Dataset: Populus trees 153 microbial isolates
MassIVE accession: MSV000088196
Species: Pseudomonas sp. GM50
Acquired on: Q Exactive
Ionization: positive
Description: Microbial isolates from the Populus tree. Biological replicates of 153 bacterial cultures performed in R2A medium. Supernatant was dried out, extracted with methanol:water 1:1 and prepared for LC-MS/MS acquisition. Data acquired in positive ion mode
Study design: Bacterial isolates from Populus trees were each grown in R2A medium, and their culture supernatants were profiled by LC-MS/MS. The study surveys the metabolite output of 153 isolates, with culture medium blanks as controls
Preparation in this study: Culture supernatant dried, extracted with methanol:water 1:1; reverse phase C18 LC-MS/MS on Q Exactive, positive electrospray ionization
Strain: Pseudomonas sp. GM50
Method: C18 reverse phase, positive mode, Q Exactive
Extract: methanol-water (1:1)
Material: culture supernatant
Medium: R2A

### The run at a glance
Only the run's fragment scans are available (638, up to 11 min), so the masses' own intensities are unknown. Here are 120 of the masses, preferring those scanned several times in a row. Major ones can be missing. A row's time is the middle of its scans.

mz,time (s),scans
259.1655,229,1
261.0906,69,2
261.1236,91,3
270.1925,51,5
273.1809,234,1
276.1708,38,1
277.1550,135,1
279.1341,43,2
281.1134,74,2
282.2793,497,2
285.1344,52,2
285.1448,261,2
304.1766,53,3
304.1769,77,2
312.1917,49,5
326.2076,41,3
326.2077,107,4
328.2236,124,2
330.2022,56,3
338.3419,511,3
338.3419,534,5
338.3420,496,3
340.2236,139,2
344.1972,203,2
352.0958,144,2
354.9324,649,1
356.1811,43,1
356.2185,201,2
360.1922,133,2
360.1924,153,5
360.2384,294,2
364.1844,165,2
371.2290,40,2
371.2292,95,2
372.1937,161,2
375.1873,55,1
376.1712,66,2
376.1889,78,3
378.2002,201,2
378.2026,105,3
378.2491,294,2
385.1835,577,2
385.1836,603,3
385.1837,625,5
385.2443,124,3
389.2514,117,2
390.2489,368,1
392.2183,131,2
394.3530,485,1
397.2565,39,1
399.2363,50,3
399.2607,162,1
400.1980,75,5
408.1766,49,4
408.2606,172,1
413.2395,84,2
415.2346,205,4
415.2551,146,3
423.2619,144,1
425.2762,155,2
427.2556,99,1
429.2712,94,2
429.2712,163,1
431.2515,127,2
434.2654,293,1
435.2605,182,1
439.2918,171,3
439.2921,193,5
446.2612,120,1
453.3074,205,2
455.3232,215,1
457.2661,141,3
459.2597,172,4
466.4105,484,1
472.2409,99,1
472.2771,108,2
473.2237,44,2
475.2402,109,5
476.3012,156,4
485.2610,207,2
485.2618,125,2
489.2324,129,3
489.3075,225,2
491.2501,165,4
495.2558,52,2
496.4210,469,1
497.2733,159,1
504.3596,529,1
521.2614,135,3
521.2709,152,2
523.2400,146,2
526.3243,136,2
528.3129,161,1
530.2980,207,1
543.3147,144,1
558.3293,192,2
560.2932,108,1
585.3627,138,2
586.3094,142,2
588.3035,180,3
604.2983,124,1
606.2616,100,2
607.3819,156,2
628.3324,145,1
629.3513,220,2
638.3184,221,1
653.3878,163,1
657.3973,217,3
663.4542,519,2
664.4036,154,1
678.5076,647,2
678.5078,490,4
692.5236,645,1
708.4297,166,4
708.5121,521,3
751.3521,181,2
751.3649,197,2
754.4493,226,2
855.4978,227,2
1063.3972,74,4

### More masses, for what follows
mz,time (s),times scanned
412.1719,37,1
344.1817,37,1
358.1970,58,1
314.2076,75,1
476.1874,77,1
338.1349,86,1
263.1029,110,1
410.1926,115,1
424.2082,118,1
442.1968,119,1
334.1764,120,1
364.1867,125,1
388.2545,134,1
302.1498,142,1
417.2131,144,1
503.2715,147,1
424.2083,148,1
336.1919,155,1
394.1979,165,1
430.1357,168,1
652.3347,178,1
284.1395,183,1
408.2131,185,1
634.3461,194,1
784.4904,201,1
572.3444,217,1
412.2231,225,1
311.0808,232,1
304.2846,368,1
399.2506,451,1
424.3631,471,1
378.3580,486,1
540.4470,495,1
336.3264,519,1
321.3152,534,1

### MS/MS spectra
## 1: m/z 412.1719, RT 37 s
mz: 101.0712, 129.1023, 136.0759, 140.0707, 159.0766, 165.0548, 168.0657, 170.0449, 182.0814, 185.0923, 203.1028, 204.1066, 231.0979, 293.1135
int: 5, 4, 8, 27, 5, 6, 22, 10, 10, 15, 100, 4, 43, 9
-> Tentatively Thr-Glu-Tyr, CC(O)C(N)C(=O)NC(CCC(=O)O)C(=O)NC(Cc1ccc(O)cc1)C(=O)O or a related isomer (C18H25N3O8, [M+H]+).
Assigned peaks:
101.0712 C4H9N2O+
136.0759 C8H10NO+
140.0707 C7H10NO2+
159.0766 C6H11N2O3+
165.0548 C9H9O3+
168.0657 C8H10NO3+
170.0449 C7H8NO4+
182.0814 C9H12NO3+
185.0923 C8H13N2O3+
203.1028 C8H15N2O4+
231.0979 C9H15N2O5+
293.1135 C14H17N2O5+
Ranked candidates for C18H25N3O8 [M+H]+:
Thr-Glu-Tyr, CC(O)C(N)C(=O)NC(CCC(=O)O)C(=O)NC(Cc1ccc(O)cc1)C(=O)O 25%
something else 75%

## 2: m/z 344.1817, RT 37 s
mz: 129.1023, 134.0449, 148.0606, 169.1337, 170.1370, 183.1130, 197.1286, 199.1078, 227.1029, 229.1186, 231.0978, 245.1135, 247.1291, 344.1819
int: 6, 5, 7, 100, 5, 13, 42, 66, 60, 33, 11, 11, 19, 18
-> Tentatively Pro-Val-Glu, CC(C)C(NC(=O)C1CCCN1)C(=O)NC(CCC(=O)O)C(=O)O or a related isomer (C15H25N3O6, [M+H]+).
Assigned peaks:
134.0449 C4H8NO4+
148.0606 C5H10NO4+
169.1337 C9H17N2O+
183.1130 C9H15N2O2+
197.1286 C10H17N2O2+
199.1078 C9H15N2O3+
227.1029 C10H15N2O4+
229.1186 C10H17N2O4+
231.0978 C9H15N2O5+
245.1135 C10H17N2O5+ loss of C5H9NO
247.1291 C10H19N2O5+ loss of C5H7NO
344.1819 precursor

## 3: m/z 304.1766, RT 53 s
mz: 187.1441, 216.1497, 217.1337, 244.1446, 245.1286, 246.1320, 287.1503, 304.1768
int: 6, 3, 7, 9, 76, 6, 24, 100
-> Likely N=C(N)NCCCC1NC(=O)C(Cc2ccccc2)NC1=O or a close isomer (C15H21N5O2, [M+H]+).
Assigned peaks:
187.1441 C9H19N2O2+
217.1337 C13H17N2O+ loss of C2H5N3O
244.1446 C14H18N3O+ loss of CH4N2O
245.1286 C14H17N2O2+ loss of CH5N3
287.1503 C15H19N4O2+ loss of NH3
304.1768 precursor

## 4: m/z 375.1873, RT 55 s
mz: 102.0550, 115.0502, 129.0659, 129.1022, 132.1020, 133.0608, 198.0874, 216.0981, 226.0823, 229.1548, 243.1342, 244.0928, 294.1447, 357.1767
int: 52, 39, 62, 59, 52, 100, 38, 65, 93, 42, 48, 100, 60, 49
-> Tentatively Glu-Asn-Ile, CCC(C)C(NC(=O)C(CC(N)=O)NC(=O)C(N)CCC(=O)O)C(=O)O or a related isomer (C15H26N4O7, [M+H]+).
Assigned peaks:
102.0550 C4H8NO2+
115.0502 C4H7N2O2+
129.0659 C5H9N2O2+
132.1020 C6H14NO2+
133.0608 C4H9N2O3+
198.0874 C8H12N3O3+
216.0981 C8H14N3O4+
226.0823 C9H12N3O4+
229.1548 C11H21N2O3+
243.1342 C11H19N2O4+
244.0928 C9H14N3O5+
294.1447 C14H20N3O4+
357.1767 C15H25N4O6+ loss of H2O

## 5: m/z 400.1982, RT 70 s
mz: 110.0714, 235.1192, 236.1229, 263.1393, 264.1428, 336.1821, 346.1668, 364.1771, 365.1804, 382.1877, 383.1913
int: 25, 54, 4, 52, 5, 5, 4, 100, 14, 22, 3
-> Tentatively NC(Cc1cnc[nH]1)C(=O)N1CCCC1C(=O)NC(Cc1ccccc1)C(=O)O or a related isomer (C20H25N5O4, [M+H]+).
Assigned peaks:
110.0714 C5H8N3+
235.1192 C11H15N4O2+
263.1393 C14H19N2O3+
336.1821 C19H22N5O+ loss of CH2O2 + H2O
364.1771 C20H22N5O2+ loss of 2 H2O
382.1877 C20H24N5O3+ loss of H2O

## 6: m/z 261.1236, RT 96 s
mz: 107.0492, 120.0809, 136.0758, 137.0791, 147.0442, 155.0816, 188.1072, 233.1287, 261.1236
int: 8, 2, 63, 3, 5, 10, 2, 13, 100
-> Tentative: cyclo(tyrosyl-prolyl) (C14H16N2O3, [M+H]+), Oc1ccc(CC2N=C(O)C3CCCN3C2=O)cc1, or a close isomer.
Assigned peaks:
107.0492 C7H7O+
136.0758 C8H10NO+
147.0442 C9H7O2+
155.0816 C7H11N2O2+
188.1072 C12H14NO+ loss of C2H3NO2
233.1287 C13H17N2O2+ loss of CO
261.1236 precursor

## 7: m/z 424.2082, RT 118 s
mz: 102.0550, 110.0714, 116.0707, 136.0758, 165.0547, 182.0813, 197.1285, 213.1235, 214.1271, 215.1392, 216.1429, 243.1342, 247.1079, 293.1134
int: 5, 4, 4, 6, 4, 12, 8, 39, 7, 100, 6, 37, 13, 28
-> Tentatively Ile-Tyr-Glu, CCC(C)C(N)C(=O)NC(Cc1ccc(O)cc1)C(=O)NC(CCC(=O)O)C(=O)O or a related isomer (C20H29N3O7, [M+H]+).
Assigned peaks:
102.0550 C4H8NO2+
110.0714 C5H8N3+
116.0707 C5H10NO2+
136.0758 C8H10NO+
165.0547 C9H9O3+
182.0813 C9H12NO3+
197.1285 C10H17N2O2+
213.1235 C10H17N2O3+
215.1392 C10H19N2O3+
243.1342 C11H19N2O4+
247.1079 C13H15N2O3+
293.1134 C14H17N2O5+

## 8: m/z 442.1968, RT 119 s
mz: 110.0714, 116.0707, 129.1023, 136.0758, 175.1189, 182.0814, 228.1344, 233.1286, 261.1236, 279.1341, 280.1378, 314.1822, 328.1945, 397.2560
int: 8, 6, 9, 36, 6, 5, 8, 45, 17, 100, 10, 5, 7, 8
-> Tentatively Pro-Tyr-Tyr, O=C(O)C(Cc1ccc(O)cc1)NC(=O)C(Cc1ccc(O)cc1)NC(=O)C1CCCN1 or a related isomer (C23H27N3O6, [M+H]+).
Assigned peaks:
110.0714 C5H8N3+
116.0707 C5H10NO2+
136.0758 C8H10NO+
182.0814 C9H12NO3+
228.1344 C10H18N3O3+
233.1286 C13H17N2O2+
261.1236 C14H17N2O3+
279.1341 C14H19N2O4+
Ranked candidates for C23H27N3O6 [M+H]+:
Pro-Tyr-Tyr, O=C(O)C(Cc1ccc(O)cc1)NC(=O)C(Cc1ccc(O)cc1)NC(=O)C1CCCN1 38%
something else 62%

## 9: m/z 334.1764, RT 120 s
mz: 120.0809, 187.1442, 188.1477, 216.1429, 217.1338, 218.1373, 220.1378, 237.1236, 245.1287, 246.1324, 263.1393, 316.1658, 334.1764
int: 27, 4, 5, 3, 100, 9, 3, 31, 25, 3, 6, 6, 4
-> Tentatively Pro-Phe-Ala, CC(NC(=O)C(Cc1ccccc1)NC(=O)C1CCCN1)C(=O)O or a related isomer (C17H23N3O4, [M+H]+).
Assigned peaks:
217.1338 C13H17N2O+
237.1236 C12H17N2O3+ loss of C5H7NO
245.1287 C14H17N2O2+ loss of C3H7NO2
263.1393 C14H19N2O3+ loss of C3H5NO
316.1658 C17H22N3O3+ loss of H2O
334.1764 precursor
Ranked candidates for C17H23N3O4 [M+H]+:
Pro-Phe-Ala, CC(NC(=O)C(Cc1ccccc1)NC(=O)C1CCCN1)C(=O)O 38%
something else 62%

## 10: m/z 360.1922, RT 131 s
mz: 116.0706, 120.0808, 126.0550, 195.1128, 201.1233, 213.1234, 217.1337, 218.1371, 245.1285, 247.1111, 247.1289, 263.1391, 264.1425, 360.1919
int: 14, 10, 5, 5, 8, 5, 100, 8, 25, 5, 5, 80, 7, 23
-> Likely Phe-Pro-Pro, NC(Cc1ccccc1)C(=O)N1CCCC1C(=O)N1CCCC1C(=O)O or a close isomer (C19H25N3O4, [M+H]+).
Assigned peaks:
116.0706 C5H10NO2+
126.0550 C6H8NO2+
195.1128 C10H15N2O2+
201.1233 C9H17N2O3+
213.1234 C10H17N2O3+
217.1337 C13H17N2O+
245.1285 C14H17N2O2+
247.1111 C18H15O+
263.1391 C14H19N2O3+ loss of C5H7NO
360.1919 precursor

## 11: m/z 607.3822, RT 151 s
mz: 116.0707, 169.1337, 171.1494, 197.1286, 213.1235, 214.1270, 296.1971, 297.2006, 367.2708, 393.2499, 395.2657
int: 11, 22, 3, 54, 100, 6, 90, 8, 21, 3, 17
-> Tentatively CC(C)C(NC(=O)C1CCCN1)C(=O)NC(C(=O)NC(C(=O)N1CCCC1C(=O)N1CCCC1C(=O)O)C(C)C)C(C)C or a related isomer (C30H50N6O7, [M+H]+).
Assigned peaks:
116.0707 C5H10NO2+
169.1337 C9H17N2O+
197.1286 C10H17N2O2+
213.1235 C10H17N2O3+
296.1971 C15H26N3O3+
395.2657 C20H35N4O4+

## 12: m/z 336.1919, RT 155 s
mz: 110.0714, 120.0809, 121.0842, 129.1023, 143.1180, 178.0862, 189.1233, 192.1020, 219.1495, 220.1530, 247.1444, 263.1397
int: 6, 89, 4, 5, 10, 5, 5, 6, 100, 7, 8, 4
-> Tentatively Phe-Val-Ala, CC(NC(=O)C(NC(=O)C(N)Cc1ccccc1)C(C)C)C(=O)O or a related isomer (C17H25N3O4, [M+H]+).
Assigned peaks:
110.0714 C5H8N3+
143.1180 C7H15N2O+
178.0862 C10H12NO2+
189.1233 C8H17N2O3+
192.1020 C11H14NO2+
219.1495 C13H19N2O+
247.1444 C14H19N2O2+ loss of C3H7NO2
Ranked candidates for C17H25N3O4 [M+H]+:
Phe-Val-Ala, CC(NC(=O)C(NC(=O)C(N)Cc1ccccc1)C(C)C)C(=O)O 21%
something else 79%

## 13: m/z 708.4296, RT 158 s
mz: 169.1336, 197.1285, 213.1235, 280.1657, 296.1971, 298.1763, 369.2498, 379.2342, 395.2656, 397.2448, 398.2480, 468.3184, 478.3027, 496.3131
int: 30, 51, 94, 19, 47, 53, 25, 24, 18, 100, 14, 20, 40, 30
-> Likely CC(C)C(NC(=O)C(NC(=O)C1CCCN1C(=O)C(N)C(C)O)C(C)C)C(=O)NC(C(=O)N1CCCC1C(=O)N1CCCC1C(=O)O)C(C)C or a close isomer (C34H57N7O9, [M+H]+). Likely class: Polypeptides.
Assigned peaks:
169.1336 C9H17N2O+
197.1285 C10H17N2O2+
213.1235 C10H17N2O3+
280.1657 C14H22N3O3+
296.1971 C15H26N3O3+
298.1763 C14H24N3O4+
496.3131 C24H42N5O6+

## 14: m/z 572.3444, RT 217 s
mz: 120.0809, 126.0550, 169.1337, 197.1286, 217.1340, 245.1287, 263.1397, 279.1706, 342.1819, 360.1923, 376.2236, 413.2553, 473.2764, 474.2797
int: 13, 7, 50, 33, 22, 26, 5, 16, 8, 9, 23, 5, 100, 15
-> Tentatively CC(C)CC(NC(=O)C(Cc1ccccc1)NC(=O)C1CCCN1C(=O)C1CCCN1C(=O)C(N)C(C)C)C(=O)O or a related isomer (C30H45N5O6, [M+H]+). Likely class: Polypeptides.
Assigned peaks:
126.0550 C6H8NO2+
169.1337 C9H17N2O+
197.1286 C10H17N2O2+
217.1340 C13H17N2O+
245.1287 C14H17N2O2+
263.1397 C14H19N2O3+
279.1706 C15H23N2O3+
342.1819 C19H24N3O3+
360.1923 C19H26N3O4+
376.2236 C20H30N3O4+
413.2553 C23H33N4O3+
473.2764 C25H37N4O5+ loss of C5H9NO

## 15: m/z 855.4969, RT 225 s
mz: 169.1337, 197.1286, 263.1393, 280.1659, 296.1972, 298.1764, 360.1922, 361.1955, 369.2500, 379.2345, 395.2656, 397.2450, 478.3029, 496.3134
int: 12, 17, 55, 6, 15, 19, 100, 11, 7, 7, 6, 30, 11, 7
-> Tentatively CC(C)C(NC(=O)C(NC(=O)C1CCCN1C(=O)C(N)C(C)O)C(C)C)C(=O)NC(C(=O)N1CCCC1C(=O)N1CCCC1C(=O)NC(Cc1ccccc1)C(=O)O)C(C)C or a related isomer (C43H66N8O10, [M+H]+). Likely class: Polypeptides.
Assigned peaks:
169.1337 C9H17N2O+
197.1286 C10H17N2O2+
263.1393 C14H19N2O3+
280.1659 C14H22N3O3+
296.1972 C15H26N3O3+
298.1764 C14H24N3O4+

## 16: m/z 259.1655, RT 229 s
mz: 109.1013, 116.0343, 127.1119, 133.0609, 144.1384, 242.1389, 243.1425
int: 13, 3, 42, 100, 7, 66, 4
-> [M+H]+ of C12H22N2O4; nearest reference CCCCCCCC(=O)NC(CC(N)=O)C(=O)O, or a close isomer.
Assigned peaks:
109.1013 C8H13+
116.0343 C4H6NO3+
127.1119 C8H15O+
133.0609 C4H9N2O3+
144.1384 C8H18NO+
242.1389 C12H20NO4+ loss of NH3

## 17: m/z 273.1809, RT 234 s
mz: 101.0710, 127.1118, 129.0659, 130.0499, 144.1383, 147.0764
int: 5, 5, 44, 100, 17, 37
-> Level 2: C13H24N2O4 | [M+H]+ | CCCCCCCC(=O)NC(CCC(N)=O)C(=O)O.
Assigned peaks:
101.0710 C4H9N2O+
127.1118 C8H15O+ from *C(=O)CCCCCCC
129.0659 C5H9N2O2+
130.0499 C5H8NO3+ from *C(CCC(N)=O)C(=O)O
144.1383 C8H18NO+ from *NC(=O)CCCCCCC
147.0764 C5H11N2O3+ from *NC(CCC(N)=O)C(=O)O

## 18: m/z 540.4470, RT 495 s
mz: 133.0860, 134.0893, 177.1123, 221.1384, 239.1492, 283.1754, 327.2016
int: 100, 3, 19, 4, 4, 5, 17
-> Tentatively CCCCCCCCCCCCCCOCCOCCOCCOCCOCCOCCOCCO or a related isomer (C28H58O8, [M+NH4]+).
Assigned peaks:
239.1492 C10H23O6+
283.1754 C12H27O7+
327.2016 C14H31O8+

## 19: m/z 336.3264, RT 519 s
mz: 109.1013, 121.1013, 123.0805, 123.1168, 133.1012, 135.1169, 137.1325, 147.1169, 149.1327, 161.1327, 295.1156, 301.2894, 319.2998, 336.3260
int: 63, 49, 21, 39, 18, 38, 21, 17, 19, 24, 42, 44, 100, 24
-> Tentatively the lipid FA 22:2 amide (C22H41NO, [M+H]+).
Assigned peaks:
109.1013 C8H13+
121.1013 C9H13+
123.0805 C8H11O+
123.1168 C9H15+
133.1012 C10H13+
135.1169 C10H15+
137.1325 C10H17+
147.1169 C11H15+
149.1327 C11H17+
161.1327 C12H17+
301.2894 C22H37+ loss of H2O + NH3
319.2998 C22H39O+ loss of NH3
336.3260 precursor

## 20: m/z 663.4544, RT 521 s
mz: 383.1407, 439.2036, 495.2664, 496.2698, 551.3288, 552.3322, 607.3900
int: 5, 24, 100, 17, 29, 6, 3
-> Likely Tris(2,4-di-tert-butylphenyl)phosphate, CC(C)(C)c1ccc(OP(=O)(Oc2ccc(C(C)(C)C)cc2C(C)(C)C)Oc2ccc(C(C)(C)C)cc2C(C)(C)C)c(C(C)(C)C)c1 (C42H63O4P, [M+H]+). Likely class: Organic phosphoric acids and derivatives.
Assigned peaks:
383.1407 C22H24O4P+
439.2036 C26H32O4P+
495.2664 C30H40O4P+
551.3288 C34H48O4P+
Ranked candidates for C42H63O4P [M+H]+:
Tris(2,4-di-tert-butylphenyl)phosphate, CC(C)(C)c1ccc(OP(=O)(Oc2ccc(C(C)(C)C)cc2C(C)(C)C)Oc2ccc(C(C)(C)C)cc2C(C)(C)C)c(C(C)(C)C)c1 84%
something else 16%

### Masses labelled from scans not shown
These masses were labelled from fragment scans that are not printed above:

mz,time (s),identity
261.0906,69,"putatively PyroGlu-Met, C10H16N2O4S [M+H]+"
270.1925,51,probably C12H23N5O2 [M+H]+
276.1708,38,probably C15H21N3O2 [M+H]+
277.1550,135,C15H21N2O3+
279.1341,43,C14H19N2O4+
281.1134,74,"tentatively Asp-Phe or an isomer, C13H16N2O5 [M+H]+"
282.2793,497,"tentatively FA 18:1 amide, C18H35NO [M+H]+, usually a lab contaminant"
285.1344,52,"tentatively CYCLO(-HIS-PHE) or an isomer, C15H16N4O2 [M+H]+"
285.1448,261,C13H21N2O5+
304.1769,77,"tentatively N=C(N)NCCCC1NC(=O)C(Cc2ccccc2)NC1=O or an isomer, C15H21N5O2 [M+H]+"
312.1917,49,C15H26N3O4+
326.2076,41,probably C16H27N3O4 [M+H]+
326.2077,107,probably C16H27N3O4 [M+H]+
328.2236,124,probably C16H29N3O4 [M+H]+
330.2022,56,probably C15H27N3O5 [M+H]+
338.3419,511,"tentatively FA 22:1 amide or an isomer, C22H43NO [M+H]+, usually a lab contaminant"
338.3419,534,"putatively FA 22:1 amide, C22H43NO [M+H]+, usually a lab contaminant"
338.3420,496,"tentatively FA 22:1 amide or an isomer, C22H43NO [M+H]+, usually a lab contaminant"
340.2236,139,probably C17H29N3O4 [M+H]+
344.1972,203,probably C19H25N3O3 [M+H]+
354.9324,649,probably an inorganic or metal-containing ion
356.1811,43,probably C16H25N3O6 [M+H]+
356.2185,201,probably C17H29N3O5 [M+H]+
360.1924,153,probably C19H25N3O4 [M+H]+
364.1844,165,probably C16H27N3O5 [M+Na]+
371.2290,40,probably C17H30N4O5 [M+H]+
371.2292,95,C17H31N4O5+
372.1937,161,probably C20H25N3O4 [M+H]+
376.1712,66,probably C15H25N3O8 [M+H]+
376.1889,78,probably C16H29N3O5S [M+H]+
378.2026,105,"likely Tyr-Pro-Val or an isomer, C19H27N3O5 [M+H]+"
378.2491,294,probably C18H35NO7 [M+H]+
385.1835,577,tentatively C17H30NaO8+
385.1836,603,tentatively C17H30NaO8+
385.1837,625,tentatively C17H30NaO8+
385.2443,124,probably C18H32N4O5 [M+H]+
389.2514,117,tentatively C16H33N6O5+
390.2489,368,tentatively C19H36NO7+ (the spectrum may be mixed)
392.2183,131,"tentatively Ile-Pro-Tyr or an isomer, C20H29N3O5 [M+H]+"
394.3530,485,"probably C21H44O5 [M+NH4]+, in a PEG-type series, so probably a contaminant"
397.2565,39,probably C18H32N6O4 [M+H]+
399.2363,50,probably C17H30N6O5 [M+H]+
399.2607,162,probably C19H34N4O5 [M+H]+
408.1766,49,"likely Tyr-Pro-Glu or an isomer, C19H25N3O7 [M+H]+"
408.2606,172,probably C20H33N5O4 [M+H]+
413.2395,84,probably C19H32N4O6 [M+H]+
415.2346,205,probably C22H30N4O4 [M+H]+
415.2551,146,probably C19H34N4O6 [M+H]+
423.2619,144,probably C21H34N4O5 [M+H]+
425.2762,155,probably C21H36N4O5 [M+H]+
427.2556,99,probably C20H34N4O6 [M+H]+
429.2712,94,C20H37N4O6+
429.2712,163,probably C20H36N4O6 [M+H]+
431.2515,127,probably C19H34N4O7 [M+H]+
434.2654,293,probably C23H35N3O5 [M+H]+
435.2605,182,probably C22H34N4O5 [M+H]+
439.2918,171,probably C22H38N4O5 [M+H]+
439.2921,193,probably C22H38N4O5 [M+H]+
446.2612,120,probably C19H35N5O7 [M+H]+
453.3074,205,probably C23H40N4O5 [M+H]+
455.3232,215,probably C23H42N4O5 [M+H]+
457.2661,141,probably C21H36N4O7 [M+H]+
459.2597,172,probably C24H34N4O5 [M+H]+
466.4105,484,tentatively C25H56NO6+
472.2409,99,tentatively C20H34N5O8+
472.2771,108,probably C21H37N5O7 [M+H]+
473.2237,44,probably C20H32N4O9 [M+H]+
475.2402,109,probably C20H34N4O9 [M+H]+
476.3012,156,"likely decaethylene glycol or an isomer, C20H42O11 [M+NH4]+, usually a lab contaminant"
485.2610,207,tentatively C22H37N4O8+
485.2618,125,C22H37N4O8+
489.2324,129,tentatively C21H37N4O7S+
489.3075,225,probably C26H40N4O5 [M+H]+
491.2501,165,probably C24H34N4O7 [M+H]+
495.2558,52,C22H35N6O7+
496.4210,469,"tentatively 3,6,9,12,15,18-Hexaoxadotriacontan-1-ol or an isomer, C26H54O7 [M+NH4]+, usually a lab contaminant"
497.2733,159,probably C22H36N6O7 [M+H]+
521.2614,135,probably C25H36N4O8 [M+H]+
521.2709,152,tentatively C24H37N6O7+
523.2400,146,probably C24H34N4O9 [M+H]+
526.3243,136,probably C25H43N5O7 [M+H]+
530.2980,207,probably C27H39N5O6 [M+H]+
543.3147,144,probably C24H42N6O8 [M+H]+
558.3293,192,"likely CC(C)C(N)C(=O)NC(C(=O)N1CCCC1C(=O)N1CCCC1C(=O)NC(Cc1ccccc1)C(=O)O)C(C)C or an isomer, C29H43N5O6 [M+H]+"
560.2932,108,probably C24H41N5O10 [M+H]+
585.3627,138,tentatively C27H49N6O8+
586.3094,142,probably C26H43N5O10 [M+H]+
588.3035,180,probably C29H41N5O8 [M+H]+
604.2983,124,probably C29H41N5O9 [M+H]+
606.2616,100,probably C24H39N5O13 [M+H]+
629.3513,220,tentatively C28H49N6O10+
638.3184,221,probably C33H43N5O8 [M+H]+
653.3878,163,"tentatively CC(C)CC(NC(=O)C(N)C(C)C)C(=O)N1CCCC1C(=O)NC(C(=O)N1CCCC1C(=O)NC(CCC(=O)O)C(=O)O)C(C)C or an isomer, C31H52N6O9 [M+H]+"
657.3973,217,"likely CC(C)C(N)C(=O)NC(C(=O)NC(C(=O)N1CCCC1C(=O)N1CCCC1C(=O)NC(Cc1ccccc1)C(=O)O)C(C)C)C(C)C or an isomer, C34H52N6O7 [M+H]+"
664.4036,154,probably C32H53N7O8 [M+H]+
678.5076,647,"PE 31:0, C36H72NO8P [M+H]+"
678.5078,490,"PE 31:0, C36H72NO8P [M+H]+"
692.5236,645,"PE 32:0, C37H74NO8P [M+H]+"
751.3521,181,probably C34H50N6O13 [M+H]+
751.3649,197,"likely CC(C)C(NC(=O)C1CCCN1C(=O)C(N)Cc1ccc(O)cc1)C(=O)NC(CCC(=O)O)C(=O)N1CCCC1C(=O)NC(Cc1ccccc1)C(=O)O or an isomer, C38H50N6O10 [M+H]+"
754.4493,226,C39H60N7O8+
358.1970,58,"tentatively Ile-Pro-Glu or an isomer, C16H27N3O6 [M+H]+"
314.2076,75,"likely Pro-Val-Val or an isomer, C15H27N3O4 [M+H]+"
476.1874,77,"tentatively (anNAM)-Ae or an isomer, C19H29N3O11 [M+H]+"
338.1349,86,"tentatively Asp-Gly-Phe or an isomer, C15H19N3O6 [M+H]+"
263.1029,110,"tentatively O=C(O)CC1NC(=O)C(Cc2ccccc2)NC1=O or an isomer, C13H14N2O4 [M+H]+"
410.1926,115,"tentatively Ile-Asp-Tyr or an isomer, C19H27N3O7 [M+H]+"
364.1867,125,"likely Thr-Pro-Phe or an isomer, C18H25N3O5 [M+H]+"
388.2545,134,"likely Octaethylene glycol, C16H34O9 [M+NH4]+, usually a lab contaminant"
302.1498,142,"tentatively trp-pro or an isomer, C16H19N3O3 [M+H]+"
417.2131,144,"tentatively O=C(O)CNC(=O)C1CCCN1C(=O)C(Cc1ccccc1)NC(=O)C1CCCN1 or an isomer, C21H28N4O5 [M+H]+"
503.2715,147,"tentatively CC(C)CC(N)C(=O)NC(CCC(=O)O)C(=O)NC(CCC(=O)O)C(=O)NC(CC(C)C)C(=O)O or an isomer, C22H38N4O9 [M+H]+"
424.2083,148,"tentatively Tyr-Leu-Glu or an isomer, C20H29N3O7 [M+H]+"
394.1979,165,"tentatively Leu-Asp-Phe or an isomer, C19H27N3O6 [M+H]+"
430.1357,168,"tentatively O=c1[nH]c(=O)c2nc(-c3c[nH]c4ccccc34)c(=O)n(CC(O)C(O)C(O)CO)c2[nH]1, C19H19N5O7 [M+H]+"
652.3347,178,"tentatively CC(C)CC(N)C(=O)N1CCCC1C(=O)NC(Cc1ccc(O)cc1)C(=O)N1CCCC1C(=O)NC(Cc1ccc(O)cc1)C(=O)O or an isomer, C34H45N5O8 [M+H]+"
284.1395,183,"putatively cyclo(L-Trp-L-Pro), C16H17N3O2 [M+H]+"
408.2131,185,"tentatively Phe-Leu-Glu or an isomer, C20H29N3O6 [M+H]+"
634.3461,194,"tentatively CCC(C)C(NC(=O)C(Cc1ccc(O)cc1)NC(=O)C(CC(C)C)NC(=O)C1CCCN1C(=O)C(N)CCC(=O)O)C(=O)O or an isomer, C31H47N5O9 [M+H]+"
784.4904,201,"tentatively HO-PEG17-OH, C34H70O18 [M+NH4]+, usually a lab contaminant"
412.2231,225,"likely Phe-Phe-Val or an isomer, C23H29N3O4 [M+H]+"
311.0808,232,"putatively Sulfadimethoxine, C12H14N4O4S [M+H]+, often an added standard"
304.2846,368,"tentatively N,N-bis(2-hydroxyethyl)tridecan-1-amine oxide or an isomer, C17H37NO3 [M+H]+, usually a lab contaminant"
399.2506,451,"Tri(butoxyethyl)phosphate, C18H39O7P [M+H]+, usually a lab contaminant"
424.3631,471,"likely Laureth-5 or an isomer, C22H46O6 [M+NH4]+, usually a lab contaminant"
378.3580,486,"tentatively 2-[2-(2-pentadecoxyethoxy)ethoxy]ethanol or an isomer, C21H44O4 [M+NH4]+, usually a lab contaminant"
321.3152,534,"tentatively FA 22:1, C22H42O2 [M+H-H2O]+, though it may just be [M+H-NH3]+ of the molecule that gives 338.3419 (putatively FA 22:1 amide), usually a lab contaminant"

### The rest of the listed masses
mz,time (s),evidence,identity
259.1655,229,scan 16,"tentatively CCCCCCCC(=O)NC(CC(N)=O)C(=O)O or an isomer, C12H22N2O4 [M+H]+"
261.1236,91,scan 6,"tentatively cyclo(tyrosyl-prolyl) or an isomer, C14H16N2O3 [M+H]+"
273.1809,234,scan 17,"putatively CCCCCCCC(=O)NC(CCC(N)=O)C(=O)O, C13H24N2O4 [M+H]+"
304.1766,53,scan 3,"likely N=C(N)NCCCC1NC(=O)C(Cc2ccccc2)NC1=O or an isomer, C15H21N5O2 [M+H]+"
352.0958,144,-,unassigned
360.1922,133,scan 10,"likely Phe-Pro-Pro or an isomer, C19H25N3O4 [M+H]+"
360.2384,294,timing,probably [M+H-H2O]+ of the molecule that gives 378.2491 (C18H35NO7)
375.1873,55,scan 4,"tentatively Glu-Asn-Ile or an isomer, C15H26N4O7 [M+H]+"
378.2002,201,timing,probably [M+Na]+ of the molecule that gives 356.2185 (C17H29N3O5)
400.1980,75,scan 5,"tentatively NC(Cc1cnc[nH]1)C(=O)N1CCCC1C(=O)NC(Cc1ccccc1)C(=O)O or an isomer, C20H25N5O4 [M+H]+"
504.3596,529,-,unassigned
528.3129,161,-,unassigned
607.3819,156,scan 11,"tentatively CC(C)C(NC(=O)C1CCCN1)C(=O)NC(C(=O)NC(C(=O)N1CCCC1C(=O)N1CCCC1C(=O)O)C(C)C)C(C)C or an isomer, C30H50N6O7 [M+H]+"
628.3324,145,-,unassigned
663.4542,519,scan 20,"likely Tris(2,4-di-tert-butylphenyl)phosphate, C42H63O4P [M+H]+, usually a lab contaminant"
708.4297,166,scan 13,"likely CC(C)C(NC(=O)C(NC(=O)C1CCCN1C(=O)C(N)C(C)O)C(C)C)C(=O)NC(C(=O)N1CCCC1C(=O)N1CCCC1C(=O)O)C(C)C or an isomer, C34H57N7O9 [M+H]+"
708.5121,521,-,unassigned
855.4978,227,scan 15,"tentatively CC(C)C(NC(=O)C(NC(=O)C1CCCN1C(=O)C(N)C(C)O)C(C)C)C(=O)NC(C(=O)N1CCCC1C(=O)N1CCCC1C(=O)NC(Cc1ccccc1)C(=O)O)C(C)C or an isomer, C43H66N8O10 [M+H]+"
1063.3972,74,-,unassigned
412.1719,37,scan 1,"tentatively Thr-Glu-Tyr or an isomer, C18H25N3O8 [M+H]+"
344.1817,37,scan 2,"tentatively Pro-Val-Glu or an isomer, C15H25N3O6 [M+H]+"
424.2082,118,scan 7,"tentatively Ile-Tyr-Glu or an isomer, C20H29N3O7 [M+H]+"
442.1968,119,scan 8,"tentatively Pro-Tyr-Tyr or an isomer, C23H27N3O6 [M+H]+"
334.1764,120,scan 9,"tentatively Pro-Phe-Ala or an isomer, C17H23N3O4 [M+H]+"
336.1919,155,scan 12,"tentatively Phe-Val-Ala or an isomer, C17H25N3O4 [M+H]+"
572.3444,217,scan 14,"tentatively CC(C)CC(NC(=O)C(Cc1ccccc1)NC(=O)C1CCCN1C(=O)C1CCCN1C(=O)C(N)C(C)C)C(=O)O or an isomer, C30H45N5O6 [M+H]+"
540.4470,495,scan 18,"tentatively CCCCCCCCCCCCCCOCCOCCOCCOCCOCCOCCOCCO or an isomer, C28H58O8 [M+NH4]+, usually a lab contaminant"
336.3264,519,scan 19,"tentatively FA 22:2 amide, C22H41NO [M+H]+, usually a lab contaminant"

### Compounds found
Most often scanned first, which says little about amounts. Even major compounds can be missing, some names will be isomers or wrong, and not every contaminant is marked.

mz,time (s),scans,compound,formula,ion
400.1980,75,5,tentatively NC(Cc1cnc[nH]1)C(=O)N1CCCC1C(=O)NC(Cc1ccccc1)C(=O)O or an isomer,C20H25N5O4,[M+H]+
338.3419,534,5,"putatively FA 22:1 amide, usually a lab contaminant",C22H43NO,[M+H]+
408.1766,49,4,likely Tyr-Pro-Glu or an isomer,C19H25N3O7,[M+H]+
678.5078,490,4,PE 31:0,C36H72NO8P,[M+H]+
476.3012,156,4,"likely decaethylene glycol or an isomer, usually a lab contaminant",C20H42O11,[M+NH4]+
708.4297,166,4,likely CC(C)C(NC(=O)C(NC(=O)C1CCCN1C(=O)C(N)C(C)O)C(C)C)C(=O)NC(C(=O)N1CCCC1C(=O)N1CCCC1C(=O)O)C(C)C or an isomer,C34H57N7O9,[M+H]+
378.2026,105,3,likely Tyr-Pro-Val or an isomer,C19H27N3O5,[M+H]+
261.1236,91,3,tentatively cyclo(tyrosyl-prolyl) or an isomer,C14H16N2O3,[M+H]+
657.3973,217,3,likely CC(C)C(N)C(=O)NC(C(=O)NC(C(=O)N1CCCC1C(=O)N1CCCC1C(=O)NC(Cc1ccccc1)C(=O)O)C(C)C)C(C)C or an isomer,C34H52N6O7,[M+H]+
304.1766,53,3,likely N=C(N)NCCCC1NC(=O)C(Cc2ccccc2)NC1=O or an isomer,C15H21N5O2,[M+H]+
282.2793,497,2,"tentatively FA 18:1 amide, usually a lab contaminant",C18H35NO,[M+H]+
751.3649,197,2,likely CC(C)C(NC(=O)C1CCCN1C(=O)C(N)Cc1ccc(O)cc1)C(=O)NC(CCC(=O)O)C(=O)N1CCCC1C(=O)NC(Cc1ccccc1)C(=O)O or an isomer,C38H50N6O10,[M+H]+
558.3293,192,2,likely CC(C)C(N)C(=O)NC(C(=O)N1CCCC1C(=O)N1CCCC1C(=O)NC(Cc1ccccc1)C(=O)O)C(C)C or an isomer,C29H43N5O6,[M+H]+
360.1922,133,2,likely Phe-Pro-Pro or an isomer,C19H25N3O4,[M+H]+
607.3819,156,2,tentatively CC(C)C(NC(=O)C1CCCN1)C(=O)NC(C(=O)NC(C(=O)N1CCCC1C(=O)N1CCCC1C(=O)O)C(C)C)C(C)C or an isomer,C30H50N6O7,[M+H]+
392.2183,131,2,tentatively Ile-Pro-Tyr or an isomer,C20H29N3O5,[M+H]+
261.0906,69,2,putatively PyroGlu-Met,C10H16N2O4S,[M+H]+
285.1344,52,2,tentatively CYCLO(-HIS-PHE) or an isomer,C15H16N4O2,[M+H]+
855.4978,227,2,tentatively CC(C)C(NC(=O)C(NC(=O)C1CCCN1C(=O)C(N)C(C)O)C(C)C)C(=O)NC(C(=O)N1CCCC1C(=O)N1CCCC1C(=O)NC(Cc1ccccc1)C(=O)O)C(C)C or an isomer,C43H66N8O10,[M+H]+
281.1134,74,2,tentatively Asp-Phe or an isomer,C13H16N2O5,[M+H]+
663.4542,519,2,"likely Tris(2,4-di-tert-butylphenyl)phosphate, usually a lab contaminant",C42H63O4P,[M+H]+
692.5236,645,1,PE 32:0,C37H74NO8P,[M+H]+
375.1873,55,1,tentatively Glu-Asn-Ile or an isomer,C15H26N4O7,[M+H]+
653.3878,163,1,tentatively CC(C)CC(NC(=O)C(N)C(C)C)C(=O)N1CCCC1C(=O)NC(C(=O)N1CCCC1C(=O)NC(CCC(=O)O)C(=O)O)C(C)C or an isomer,C31H52N6O9,[M+H]+
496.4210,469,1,"tentatively 3,6,9,12,15,18-Hexaoxadotriacontan-1-ol or an isomer, usually a lab contaminant",C26H54O7,[M+NH4]+
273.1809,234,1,putatively CCCCCCCC(=O)NC(CCC(N)=O)C(=O)O,C13H24N2O4,[M+H]+
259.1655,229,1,tentatively CCCCCCCC(=O)NC(CC(N)=O)C(=O)O or an isomer,C12H22N2O4,[M+H]+
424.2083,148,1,tentatively Tyr-Leu-Glu or an isomer,C20H29N3O7,[M+H]+
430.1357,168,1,tentatively O=c1[nH]c(=O)c2nc(-c3c[nH]c4ccccc34)c(=O)n(CC(O)C(O)C(O)CO)c2[nH]1,C19H19N5O7,[M+H]+
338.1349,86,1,tentatively Asp-Gly-Phe or an isomer,C15H19N3O6,[M+H]+
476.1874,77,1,tentatively (anNAM)-Ae or an isomer,C19H29N3O11,[M+H]+
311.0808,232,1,"putatively Sulfadimethoxine, often an added standard",C12H14N4O4S,[M+H]+
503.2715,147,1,tentatively CC(C)CC(N)C(=O)NC(CCC(=O)O)C(=O)NC(CCC(=O)O)C(=O)NC(CC(C)C)C(=O)O or an isomer,C22H38N4O9,[M+H]+
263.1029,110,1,tentatively O=C(O)CC1NC(=O)C(Cc2ccccc2)NC1=O or an isomer,C13H14N2O4,[M+H]+
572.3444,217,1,tentatively CC(C)CC(NC(=O)C(Cc1ccccc1)NC(=O)C1CCCN1C(=O)C1CCCN1C(=O)C(N)C(C)C)C(=O)O or an isomer,C30H45N5O6,[M+H]+
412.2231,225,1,likely Phe-Phe-Val or an isomer,C23H29N3O4,[M+H]+
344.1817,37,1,tentatively Pro-Val-Glu or an isomer,C15H25N3O6,[M+H]+
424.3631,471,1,"likely Laureth-5 or an isomer, usually a lab contaminant",C22H46O6,[M+NH4]+
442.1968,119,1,tentatively Pro-Tyr-Tyr or an isomer,C23H27N3O6,[M+H]+
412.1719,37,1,tentatively Thr-Glu-Tyr or an isomer,C18H25N3O8,[M+H]+
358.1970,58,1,tentatively Ile-Pro-Glu or an isomer,C16H27N3O6,[M+H]+
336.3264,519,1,"tentatively FA 22:2 amide, usually a lab contaminant",C22H41NO,[M+H]+
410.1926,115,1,tentatively Ile-Asp-Tyr or an isomer,C19H27N3O7,[M+H]+
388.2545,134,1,"likely Octaethylene glycol, usually a lab contaminant",C16H34O9,[M+NH4]+
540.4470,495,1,"tentatively CCCCCCCCCCCCCCOCCOCCOCCOCCOCCOCCOCCO or an isomer, usually a lab contaminant",C28H58O8,[M+NH4]+
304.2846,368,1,"tentatively N,N-bis(2-hydroxyethyl)tridecan-1-amine oxide or an isomer, usually a lab contaminant",C17H37NO3,[M+H]+
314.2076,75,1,likely Pro-Val-Val or an isomer,C15H27N3O4,[M+H]+
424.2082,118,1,tentatively Ile-Tyr-Glu or an isomer,C20H29N3O7,[M+H]+
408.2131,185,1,tentatively Phe-Leu-Glu or an isomer,C20H29N3O6,[M+H]+
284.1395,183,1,putatively cyclo(L-Trp-L-Pro),C16H17N3O2,[M+H]+
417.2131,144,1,tentatively O=C(O)CNC(=O)C1CCCN1C(=O)C(Cc1ccccc1)NC(=O)C1CCCN1 or an isomer,C21H28N4O5,[M+H]+
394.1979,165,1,tentatively Leu-Asp-Phe or an isomer,C19H27N3O6,[M+H]+
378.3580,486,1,"tentatively 2-[2-(2-pentadecoxyethoxy)ethoxy]ethanol or an isomer, usually a lab contaminant",C21H44O4,[M+NH4]+
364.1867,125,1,likely Thr-Pro-Phe or an isomer,C18H25N3O5,[M+H]+
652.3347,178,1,tentatively CC(C)CC(N)C(=O)N1CCCC1C(=O)NC(Cc1ccc(O)cc1)C(=O)N1CCCC1C(=O)NC(Cc1ccc(O)cc1)C(=O)O or an isomer,C34H45N5O8,[M+H]+
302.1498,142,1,tentatively trp-pro or an isomer,C16H19N3O3,[M+H]+
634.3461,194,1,tentatively CCC(C)C(NC(=O)C(Cc1ccc(O)cc1)NC(=O)C(CC(C)C)NC(=O)C1CCCN1C(=O)C(N)CCC(=O)O)C(=O)O or an isomer,C31H47N5O9,[M+H]+
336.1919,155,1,tentatively Phe-Val-Ala or an isomer,C17H25N3O4,[M+H]+
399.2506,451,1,"Tri(butoxyethyl)phosphate, usually a lab contaminant",C18H39O7P,[M+H]+
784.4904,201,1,"tentatively HO-PEG17-OH, usually a lab contaminant",C34H70O18,[M+NH4]+
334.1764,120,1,tentatively Pro-Phe-Ala or an isomer,C17H23N3O4,[M+H]+